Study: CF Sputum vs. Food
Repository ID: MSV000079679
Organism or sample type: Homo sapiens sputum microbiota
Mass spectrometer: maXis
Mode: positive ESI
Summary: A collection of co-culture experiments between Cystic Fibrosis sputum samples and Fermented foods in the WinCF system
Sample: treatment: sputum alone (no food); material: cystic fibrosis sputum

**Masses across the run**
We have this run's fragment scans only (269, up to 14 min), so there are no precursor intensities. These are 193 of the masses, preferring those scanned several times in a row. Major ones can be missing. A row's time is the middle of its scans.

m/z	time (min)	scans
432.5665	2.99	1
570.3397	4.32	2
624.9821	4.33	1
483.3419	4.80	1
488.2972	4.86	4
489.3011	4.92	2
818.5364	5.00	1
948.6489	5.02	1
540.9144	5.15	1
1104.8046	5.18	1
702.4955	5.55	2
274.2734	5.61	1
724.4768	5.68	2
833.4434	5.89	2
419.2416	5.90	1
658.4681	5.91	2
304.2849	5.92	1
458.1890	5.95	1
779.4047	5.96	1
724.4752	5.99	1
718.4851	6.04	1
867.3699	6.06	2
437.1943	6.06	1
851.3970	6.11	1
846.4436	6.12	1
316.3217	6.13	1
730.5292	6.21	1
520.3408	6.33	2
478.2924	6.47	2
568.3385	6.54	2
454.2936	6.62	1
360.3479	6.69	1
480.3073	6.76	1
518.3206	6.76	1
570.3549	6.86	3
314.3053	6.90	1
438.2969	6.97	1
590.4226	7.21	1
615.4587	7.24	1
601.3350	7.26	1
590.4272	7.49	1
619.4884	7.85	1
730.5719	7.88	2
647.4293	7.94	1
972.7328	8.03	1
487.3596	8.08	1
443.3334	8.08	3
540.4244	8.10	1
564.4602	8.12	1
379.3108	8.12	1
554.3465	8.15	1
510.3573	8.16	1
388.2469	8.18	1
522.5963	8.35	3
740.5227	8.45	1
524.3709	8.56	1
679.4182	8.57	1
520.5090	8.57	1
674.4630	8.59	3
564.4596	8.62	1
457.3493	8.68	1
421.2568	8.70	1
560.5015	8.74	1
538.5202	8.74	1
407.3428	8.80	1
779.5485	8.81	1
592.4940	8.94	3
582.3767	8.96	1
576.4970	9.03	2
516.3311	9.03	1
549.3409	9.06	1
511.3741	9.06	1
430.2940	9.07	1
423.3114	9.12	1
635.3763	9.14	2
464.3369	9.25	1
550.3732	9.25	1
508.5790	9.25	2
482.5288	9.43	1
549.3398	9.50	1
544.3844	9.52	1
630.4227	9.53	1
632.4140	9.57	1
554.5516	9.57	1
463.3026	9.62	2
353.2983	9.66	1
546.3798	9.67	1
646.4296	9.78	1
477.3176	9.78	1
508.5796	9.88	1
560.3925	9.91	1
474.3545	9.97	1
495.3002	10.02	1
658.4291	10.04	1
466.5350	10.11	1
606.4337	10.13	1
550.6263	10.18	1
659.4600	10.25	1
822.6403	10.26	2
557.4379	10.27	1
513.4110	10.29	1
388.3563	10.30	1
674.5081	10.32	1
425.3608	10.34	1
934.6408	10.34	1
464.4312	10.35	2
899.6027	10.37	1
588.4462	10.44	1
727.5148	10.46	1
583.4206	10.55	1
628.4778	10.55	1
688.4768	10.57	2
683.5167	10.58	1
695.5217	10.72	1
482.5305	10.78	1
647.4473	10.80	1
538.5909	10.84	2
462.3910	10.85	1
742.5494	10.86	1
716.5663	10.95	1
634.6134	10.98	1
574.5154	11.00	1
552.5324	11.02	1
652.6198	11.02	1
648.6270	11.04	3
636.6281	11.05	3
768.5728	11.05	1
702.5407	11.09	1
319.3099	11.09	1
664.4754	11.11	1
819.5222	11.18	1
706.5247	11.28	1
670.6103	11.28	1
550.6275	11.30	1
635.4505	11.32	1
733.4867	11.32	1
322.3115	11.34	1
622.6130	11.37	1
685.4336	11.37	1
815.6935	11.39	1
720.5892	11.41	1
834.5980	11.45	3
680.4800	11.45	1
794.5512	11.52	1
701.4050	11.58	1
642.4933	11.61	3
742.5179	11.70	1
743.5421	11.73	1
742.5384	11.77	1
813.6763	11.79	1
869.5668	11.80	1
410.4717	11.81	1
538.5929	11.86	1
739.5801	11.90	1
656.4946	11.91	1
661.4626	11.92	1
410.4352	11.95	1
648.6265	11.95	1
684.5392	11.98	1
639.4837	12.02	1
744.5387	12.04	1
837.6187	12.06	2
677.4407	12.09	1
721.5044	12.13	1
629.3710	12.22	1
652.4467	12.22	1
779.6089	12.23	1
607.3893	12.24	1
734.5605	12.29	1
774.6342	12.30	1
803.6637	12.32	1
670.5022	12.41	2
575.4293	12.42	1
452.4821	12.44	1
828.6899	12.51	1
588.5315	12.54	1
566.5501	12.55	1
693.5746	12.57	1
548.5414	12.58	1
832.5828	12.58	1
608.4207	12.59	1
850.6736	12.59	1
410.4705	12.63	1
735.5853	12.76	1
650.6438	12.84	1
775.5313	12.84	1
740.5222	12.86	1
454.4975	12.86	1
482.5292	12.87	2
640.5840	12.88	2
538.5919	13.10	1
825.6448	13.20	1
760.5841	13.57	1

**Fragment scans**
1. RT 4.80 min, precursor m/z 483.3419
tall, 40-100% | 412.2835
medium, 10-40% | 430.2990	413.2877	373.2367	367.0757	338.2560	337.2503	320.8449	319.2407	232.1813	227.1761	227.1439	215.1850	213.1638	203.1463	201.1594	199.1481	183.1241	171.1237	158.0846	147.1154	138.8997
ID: Likely glycocholic acid, CC(CCC(=O)NCC(=O)O)C1CCC2C3C(O)CC4CC(O)CCC4(C)C3CC(O)C12C or a close isomer (C26H43NO6, [M+NH4]+).

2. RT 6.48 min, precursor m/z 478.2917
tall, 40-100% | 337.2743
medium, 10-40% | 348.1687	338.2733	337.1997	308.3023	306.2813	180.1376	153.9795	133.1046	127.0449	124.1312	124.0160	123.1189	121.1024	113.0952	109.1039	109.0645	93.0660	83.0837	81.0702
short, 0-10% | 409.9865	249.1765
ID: Level 3: LPE 18:2 | C23H44NO7P | [M+H]+. Double-bond position and branching are not determined.
Fragment ions: 81.0702 C6H9+; 109.0645 C7H9O+; 124.0160 C2H7NO3P+; 337.2743 C21H37O3+

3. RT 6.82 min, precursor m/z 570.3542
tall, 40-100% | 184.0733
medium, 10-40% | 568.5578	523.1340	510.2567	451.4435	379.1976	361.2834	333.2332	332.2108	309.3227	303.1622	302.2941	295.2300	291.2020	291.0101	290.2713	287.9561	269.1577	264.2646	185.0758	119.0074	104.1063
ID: Lipid: LPC 22:5 (C30H52NO7P, [M+H]+).
Fragment ions: 104.1063 C5H14NO+; 295.2300 C21H29N+•; 303.1622 C21H21NO+•

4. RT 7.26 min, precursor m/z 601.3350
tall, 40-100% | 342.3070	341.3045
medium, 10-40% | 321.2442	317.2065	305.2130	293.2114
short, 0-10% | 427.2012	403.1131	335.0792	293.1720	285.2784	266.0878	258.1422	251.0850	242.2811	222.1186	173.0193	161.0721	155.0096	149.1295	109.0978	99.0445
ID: Likely the lipid LPI 18:0 (C27H53O12P, [M+H]+). This scan alone may not settle the call.
Fragment ions: 99.0445 C5H7O2+; 251.0850 C20H11+; 285.2784 C18H37O2+; 293.2114 C18H29O3+; 305.2130 C19H29O3+; 321.2442 C20H33O3+; 341.3045 C21H41O3+

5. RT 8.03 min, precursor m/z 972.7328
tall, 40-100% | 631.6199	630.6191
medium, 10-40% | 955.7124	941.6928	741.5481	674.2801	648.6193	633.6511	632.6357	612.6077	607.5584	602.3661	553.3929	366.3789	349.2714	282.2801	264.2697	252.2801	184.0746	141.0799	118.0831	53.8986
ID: Likely the lipid Hex2Cer 42:2;O2 (C54H101NO13, [M+H]+).

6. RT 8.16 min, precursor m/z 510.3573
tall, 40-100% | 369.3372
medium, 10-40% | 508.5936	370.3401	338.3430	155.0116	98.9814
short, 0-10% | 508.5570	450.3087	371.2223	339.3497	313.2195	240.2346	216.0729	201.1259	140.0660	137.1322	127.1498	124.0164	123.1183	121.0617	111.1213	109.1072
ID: lysophosphatidylethanolamine; LPE 20:0; C25H52NO7P; [M+H]+.
Fragment ions: 124.0164 C2H7NO3P+; 137.1322 C10H17+; 155.0116 C3H8O5P+; 338.3430 C22H44NO+; 369.3372 C23H45O3+

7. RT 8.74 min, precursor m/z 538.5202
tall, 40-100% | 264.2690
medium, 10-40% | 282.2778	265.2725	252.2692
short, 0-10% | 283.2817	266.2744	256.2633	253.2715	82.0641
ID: ceramide; Cer 18:1;O2/16:0; C34H67NO3; [M+H]+. Double-bond positions are not determined.
Fragment ions: 252.2692 C17H34N+; 264.2690 C18H34N+

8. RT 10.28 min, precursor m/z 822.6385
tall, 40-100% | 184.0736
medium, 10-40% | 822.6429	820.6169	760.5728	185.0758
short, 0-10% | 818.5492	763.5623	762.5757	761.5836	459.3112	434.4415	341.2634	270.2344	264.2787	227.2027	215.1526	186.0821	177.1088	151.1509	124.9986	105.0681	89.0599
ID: Lipid PC O-40:5 (C48H88NO7P, [M+H]+); chains and positions are not fixed.
Fragment ions: 761.5836 C46H82O6P+ (C2H7NO lost); 763.5623 C45H80O7P+ (C3H9N lost); 822.6429 precursor

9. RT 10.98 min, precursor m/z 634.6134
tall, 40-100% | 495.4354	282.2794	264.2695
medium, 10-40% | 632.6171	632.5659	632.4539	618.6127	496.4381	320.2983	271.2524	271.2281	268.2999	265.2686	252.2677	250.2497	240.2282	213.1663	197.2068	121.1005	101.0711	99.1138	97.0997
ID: Level 3: Cer 18:1;O2/23:1 | C41H79NO3 | [M+H]+. Double-bond positions are not determined.
Fragment ions: 121.1005 C9H13+; 252.2677 C17H34N+; 264.2695 C18H34N+; 268.2999 C18H38N+; 271.2281 C16H31O3+; 282.2794 C18H36NO+

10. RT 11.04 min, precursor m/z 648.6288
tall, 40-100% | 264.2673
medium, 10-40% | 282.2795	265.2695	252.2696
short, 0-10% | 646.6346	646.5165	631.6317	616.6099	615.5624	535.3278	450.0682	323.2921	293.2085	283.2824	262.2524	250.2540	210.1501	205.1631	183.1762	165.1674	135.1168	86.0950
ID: The fragments point to ceramide: Cer 18:1;O2/24:1, C42H81NO3, [M+H]+.
Fragment ions: 135.1168 C10H15+; 210.1501 C12H20NO2+; 250.2540 C17H32N+; 252.2696 C17H34N+; 262.2524 C18H32N+; 282.2795 C18H36NO+

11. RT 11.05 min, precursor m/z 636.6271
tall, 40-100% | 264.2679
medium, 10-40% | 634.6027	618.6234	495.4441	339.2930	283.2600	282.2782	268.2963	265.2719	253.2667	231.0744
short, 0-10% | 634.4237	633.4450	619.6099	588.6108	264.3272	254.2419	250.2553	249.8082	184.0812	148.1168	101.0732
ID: The fragments point to ceramide: Cer 18:1;O2/23:0, C41H81NO3, [M+H]+.
Fragment ions: 264.2679 C18H34N+; 282.2782 C18H36NO+; 588.6108 C40H78NO+ (CH4O2 lost)

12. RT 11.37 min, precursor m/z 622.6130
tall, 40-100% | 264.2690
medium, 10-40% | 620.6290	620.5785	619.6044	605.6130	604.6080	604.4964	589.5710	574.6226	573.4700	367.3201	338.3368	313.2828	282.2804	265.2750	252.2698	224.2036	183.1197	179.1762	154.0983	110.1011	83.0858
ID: [M+H]+ of Cer 18:1;O2/22:0, C40H79NO3 (rule-based lipid annotation).
Fragment ions: 83.0858 C6H11+; 252.2698 C17H34N+; 264.2690 C18H34N+; 282.2804 C18H36NO+; 367.3201 C23H43O3+

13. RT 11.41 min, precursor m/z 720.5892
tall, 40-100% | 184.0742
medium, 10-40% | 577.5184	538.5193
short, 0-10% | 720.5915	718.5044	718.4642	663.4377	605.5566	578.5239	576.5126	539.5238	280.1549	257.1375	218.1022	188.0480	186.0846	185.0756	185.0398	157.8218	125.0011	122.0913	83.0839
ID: Lipid: PC O-32:0 (C40H82NO7P, [M+H]+).
Fragment ions: 188.0480 C7H11NO3P+; 280.1549 C15H22NO4+; 538.5193 C34H68NO3+; 576.5126 C33H71NO4P+; 577.5184 C37H69O4+; 720.5915 precursor

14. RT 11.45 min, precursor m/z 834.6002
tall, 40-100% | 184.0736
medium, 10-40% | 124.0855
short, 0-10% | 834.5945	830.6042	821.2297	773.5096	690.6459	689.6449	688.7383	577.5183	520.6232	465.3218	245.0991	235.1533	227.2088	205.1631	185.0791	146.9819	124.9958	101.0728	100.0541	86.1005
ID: Lipid PC 40:6 (C48H84NO8P, [M+H]+); chains and positions are not fixed.
Fragment ions: 235.1533 C11H23O5+; 577.5183 C37H69O4+; 689.6449 C45H85O4+; 834.5945 precursor

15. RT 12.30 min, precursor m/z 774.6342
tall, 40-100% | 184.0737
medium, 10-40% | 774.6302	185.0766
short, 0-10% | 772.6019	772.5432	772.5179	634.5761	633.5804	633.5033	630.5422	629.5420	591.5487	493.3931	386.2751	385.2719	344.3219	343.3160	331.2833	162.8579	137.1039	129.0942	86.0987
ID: [M+H]+ of PC O-36:1, C44H88NO7P (rule-based lipid annotation).
Fragment ions: 331.2833 C19H39O4+; 385.2719 C18H42O6P+; 633.5804 C41H77O4+; 774.6302 precursor

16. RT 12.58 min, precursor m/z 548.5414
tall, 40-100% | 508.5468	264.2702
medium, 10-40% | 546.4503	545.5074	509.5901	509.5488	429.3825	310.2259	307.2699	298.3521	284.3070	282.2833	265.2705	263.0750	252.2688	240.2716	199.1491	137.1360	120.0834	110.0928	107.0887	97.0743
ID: ceramide; Cer 18:1;O2/18:0; C36H71NO3; [M+H-H2O]+.
Fragment ions: 199.1491 C15H19+; 252.2688 C17H34N+; 264.2702 C18H34N+

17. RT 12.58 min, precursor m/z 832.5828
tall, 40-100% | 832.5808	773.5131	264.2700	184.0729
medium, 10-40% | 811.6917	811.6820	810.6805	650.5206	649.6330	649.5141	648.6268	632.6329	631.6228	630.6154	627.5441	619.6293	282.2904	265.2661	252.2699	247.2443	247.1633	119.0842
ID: A weak lead: PC O-38:5;O, C46H84NO8P, [M+Na]+.

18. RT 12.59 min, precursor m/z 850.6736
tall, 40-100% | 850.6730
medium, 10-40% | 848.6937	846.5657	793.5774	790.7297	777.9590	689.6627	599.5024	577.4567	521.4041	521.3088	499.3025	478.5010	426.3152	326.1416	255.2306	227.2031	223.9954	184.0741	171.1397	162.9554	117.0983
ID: ether phosphatidylcholine; PC O-42:5; C50H92NO7P; [M+H]+.
Fragment ions: 223.9954 C5H7NO7P+; 478.5010 C32H64NO+; 599.5024 C39H67O4+; 689.6627 C49H85O+; 850.6730 precursor

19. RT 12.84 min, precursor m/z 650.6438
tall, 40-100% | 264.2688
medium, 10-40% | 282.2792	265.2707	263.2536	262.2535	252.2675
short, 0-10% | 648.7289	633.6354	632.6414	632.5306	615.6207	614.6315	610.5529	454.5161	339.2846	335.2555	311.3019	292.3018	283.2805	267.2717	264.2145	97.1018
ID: [M+H]+ of Cer 18:1;O2/24:0, C42H83NO3 (rule-based lipid annotation).
Fragment ions: 97.1018 C7H13+; 262.2535 C18H32N+; 264.2688 C18H34N+; 282.2792 C18H36NO+; 292.3018 C20H38N+

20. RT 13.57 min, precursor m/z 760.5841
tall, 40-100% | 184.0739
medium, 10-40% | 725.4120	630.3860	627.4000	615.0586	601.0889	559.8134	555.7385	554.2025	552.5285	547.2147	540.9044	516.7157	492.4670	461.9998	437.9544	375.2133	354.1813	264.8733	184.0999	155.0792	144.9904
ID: Lipid: PC 34:1 (C42H82NO8P, [M+H]+).
Fragment ions: 144.9904 CH6O6P+

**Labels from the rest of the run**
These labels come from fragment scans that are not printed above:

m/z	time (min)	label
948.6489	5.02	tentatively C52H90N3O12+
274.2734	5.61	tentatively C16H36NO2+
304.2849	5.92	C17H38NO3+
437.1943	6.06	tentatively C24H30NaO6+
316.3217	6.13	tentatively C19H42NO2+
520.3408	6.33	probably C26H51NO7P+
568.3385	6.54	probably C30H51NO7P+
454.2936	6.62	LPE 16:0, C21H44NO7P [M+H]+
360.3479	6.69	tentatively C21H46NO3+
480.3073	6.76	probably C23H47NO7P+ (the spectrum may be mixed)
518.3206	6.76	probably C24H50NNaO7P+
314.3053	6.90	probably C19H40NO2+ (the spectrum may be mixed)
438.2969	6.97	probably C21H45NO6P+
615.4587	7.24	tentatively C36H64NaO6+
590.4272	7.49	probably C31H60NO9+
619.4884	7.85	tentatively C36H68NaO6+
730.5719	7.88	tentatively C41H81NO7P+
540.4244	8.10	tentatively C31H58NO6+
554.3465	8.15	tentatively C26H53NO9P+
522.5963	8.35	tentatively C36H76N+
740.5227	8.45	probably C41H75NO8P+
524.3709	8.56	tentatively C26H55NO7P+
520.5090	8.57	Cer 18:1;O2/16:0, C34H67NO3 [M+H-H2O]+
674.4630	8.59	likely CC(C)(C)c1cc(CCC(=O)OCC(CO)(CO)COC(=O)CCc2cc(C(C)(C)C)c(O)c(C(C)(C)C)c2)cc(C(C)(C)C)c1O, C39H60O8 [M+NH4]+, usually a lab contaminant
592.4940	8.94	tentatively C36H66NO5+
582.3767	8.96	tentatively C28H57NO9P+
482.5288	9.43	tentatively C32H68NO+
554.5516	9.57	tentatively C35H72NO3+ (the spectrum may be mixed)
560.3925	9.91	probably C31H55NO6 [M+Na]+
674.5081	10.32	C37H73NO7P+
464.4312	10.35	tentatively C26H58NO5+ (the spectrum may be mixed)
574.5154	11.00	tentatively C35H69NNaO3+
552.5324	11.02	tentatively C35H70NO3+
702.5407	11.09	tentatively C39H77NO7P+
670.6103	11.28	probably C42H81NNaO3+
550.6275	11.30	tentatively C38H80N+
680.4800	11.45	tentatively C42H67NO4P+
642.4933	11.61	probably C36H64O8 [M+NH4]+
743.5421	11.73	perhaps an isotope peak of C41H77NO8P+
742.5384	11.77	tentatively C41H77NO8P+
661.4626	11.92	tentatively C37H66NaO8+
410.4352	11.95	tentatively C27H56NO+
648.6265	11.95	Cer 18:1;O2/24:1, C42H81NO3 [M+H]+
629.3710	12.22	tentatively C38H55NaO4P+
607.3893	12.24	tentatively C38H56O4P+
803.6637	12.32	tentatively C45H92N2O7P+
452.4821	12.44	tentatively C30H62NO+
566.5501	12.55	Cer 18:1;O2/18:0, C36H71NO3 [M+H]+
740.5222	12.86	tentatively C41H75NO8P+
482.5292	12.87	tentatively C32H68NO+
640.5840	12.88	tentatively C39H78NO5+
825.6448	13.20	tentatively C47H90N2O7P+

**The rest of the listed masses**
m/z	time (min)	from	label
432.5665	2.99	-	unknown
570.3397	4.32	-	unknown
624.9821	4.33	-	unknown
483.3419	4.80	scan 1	likely glycocholic acid or an isomer, C26H43NO6 [M+NH4]+
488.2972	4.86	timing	probably [M+Na]+ of the molecule that gives 483.3419 (likely glycocholic acid or an isomer)
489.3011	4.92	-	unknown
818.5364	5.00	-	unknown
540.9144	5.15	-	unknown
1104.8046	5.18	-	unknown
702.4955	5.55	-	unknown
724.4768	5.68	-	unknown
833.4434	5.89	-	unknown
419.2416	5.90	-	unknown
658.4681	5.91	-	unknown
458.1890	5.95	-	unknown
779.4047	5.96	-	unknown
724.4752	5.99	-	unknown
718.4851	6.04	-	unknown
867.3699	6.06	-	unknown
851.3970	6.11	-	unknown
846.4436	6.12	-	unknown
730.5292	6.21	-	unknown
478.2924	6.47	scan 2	LPE 18:2, C23H44NO7P [M+H]+
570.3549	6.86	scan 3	LPC 22:5, C30H52NO7P [M+H]+
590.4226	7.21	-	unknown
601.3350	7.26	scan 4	likely LPI 18:0, C27H53O12P [M+H]+
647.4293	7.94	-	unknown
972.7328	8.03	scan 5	likely Hex2Cer 42:2;O2, C54H101NO13 [M+H]+
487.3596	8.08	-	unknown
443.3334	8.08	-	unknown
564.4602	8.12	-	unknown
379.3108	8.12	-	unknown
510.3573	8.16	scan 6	LPE 20:0, C25H52NO7P [M+H]+
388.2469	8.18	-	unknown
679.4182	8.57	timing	probably [M+Na]+ of the molecule that gives 674.4630 (C39H60O8), usually a lab contaminant
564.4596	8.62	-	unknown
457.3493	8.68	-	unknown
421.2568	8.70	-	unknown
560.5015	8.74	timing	probably [M+Na]+ of the molecule that gives 538.5202 (Cer 18:1;O2/16:0)
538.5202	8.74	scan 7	Cer 18:1;O2/16:0, C34H67NO3 [M+H]+
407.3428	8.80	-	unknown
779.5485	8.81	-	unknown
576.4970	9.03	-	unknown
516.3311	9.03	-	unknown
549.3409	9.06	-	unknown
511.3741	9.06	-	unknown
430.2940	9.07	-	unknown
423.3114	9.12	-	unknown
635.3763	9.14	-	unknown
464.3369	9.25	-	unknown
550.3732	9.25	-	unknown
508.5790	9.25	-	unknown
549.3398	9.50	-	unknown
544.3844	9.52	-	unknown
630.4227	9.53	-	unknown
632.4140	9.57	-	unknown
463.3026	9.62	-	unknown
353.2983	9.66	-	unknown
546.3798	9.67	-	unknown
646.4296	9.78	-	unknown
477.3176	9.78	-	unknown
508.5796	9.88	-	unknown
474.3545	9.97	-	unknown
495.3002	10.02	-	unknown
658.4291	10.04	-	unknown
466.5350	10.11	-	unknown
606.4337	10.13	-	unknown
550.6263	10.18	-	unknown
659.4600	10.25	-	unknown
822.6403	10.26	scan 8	PC O-40:5, C48H88NO7P [M+H]+
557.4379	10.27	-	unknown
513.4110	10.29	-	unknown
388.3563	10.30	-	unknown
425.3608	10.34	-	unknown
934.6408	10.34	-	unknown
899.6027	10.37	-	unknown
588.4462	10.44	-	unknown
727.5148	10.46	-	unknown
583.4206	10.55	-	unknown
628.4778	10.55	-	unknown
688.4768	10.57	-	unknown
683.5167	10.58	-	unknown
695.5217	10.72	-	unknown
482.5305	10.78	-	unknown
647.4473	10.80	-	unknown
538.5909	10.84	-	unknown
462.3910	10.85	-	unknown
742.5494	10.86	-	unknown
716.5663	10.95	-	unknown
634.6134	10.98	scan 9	Cer 18:1;O2/23:1, C41H79NO3 [M+H]+
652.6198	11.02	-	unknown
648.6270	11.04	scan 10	Cer 18:1;O2/24:1, C42H81NO3 [M+H]+
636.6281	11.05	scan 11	Cer 18:1;O2/23:0, C41H81NO3 [M+H]+
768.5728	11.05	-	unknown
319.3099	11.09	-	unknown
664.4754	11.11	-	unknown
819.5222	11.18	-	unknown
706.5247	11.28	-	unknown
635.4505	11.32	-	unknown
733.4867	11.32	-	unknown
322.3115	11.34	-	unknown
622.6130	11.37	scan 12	Cer 18:1;O2/22:0, C40H79NO3 [M+H]+
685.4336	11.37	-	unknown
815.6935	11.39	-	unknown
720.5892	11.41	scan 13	PC O-32:0, C40H82NO7P [M+H]+
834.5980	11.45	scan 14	PC 40:6, C48H84NO8P [M+H]+
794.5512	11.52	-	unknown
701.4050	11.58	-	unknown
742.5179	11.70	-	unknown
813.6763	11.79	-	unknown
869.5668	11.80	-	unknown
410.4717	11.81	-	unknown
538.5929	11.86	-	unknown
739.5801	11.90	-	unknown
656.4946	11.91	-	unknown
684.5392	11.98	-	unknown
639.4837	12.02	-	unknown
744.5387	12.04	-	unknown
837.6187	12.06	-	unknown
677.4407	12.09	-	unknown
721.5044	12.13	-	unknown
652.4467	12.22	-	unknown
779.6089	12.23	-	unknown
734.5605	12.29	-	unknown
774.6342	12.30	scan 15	PC O-36:1, C44H88NO7P [M+H]+
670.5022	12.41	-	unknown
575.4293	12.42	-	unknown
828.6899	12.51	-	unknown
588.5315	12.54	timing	probably [M+Na]+ of the molecule that gives 566.5501 (Cer 18:1;O2/18:0)
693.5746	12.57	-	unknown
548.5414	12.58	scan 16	Cer 18:1;O2/18:0, C36H71NO3 [M+H-H2O]+
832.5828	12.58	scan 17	tentatively PC O-38:5;O, C46H84NO8P [M+Na]+
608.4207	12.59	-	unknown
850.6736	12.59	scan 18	PC O-42:5, C50H92NO7P [M+H]+
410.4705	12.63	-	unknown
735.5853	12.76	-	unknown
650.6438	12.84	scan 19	Cer 18:1;O2/24:0, C42H83NO3 [M+H]+
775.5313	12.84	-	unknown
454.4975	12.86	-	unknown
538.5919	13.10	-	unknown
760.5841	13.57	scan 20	PC 34:1, C42H82NO8P [M+H]+

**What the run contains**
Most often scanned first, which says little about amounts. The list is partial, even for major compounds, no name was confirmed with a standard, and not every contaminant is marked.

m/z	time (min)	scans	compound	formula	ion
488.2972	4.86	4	likely glycocholic acid or an isomer	C26H43NO6	probably [M+Na]+
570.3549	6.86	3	LPC 22:5	C30H52NO7P	[M+H]+
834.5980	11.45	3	PC 40:6	C48H84NO8P	[M+H]+
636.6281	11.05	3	Cer 18:1;O2/23:0	C41H81NO3	[M+H]+
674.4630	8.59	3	likely CC(C)(C)c1cc(CCC(=O)OCC(CO)(CO)COC(=O)CCc2cc(C(C)(C)C)c(O)c(C(C)(C)C)c2)cc(C(C)(C)C)c1O, usually a lab contaminant	C39H60O8	[M+NH4]+
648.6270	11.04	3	Cer 18:1;O2/24:1	C42H81NO3	[M+H]+
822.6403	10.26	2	PC O-40:5	C48H88NO7P	[M+H]+
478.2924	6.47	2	LPE 18:2	C23H44NO7P	[M+H]+
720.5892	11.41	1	PC O-32:0	C40H82NO7P	[M+H]+
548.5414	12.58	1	Cer 18:1;O2/18:0	C36H71NO3	[M+H-H2O]+
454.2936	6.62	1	LPE 16:0	C21H44NO7P	[M+H]+
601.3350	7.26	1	likely LPI 18:0	C27H53O12P	[M+H]+
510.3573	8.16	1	LPE 20:0	C25H52NO7P	[M+H]+
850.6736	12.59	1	PC O-42:5	C50H92NO7P	[M+H]+
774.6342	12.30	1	PC O-36:1	C44H88NO7P	[M+H]+
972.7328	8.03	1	likely Hex2Cer 42:2;O2	C54H101NO13	[M+H]+
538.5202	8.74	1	Cer 18:1;O2/16:0	C34H67NO3	[M+H]+
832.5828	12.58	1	tentatively PC O-38:5;O	C46H84NO8P	[M+Na]+
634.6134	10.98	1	Cer 18:1;O2/23:1	C41H79NO3	[M+H]+
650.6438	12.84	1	Cer 18:1;O2/24:0	C42H83NO3	[M+H]+
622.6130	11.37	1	Cer 18:1;O2/22:0	C40H79NO3	[M+H]+
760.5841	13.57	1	PC 34:1	C42H82NO8P	[M+H]+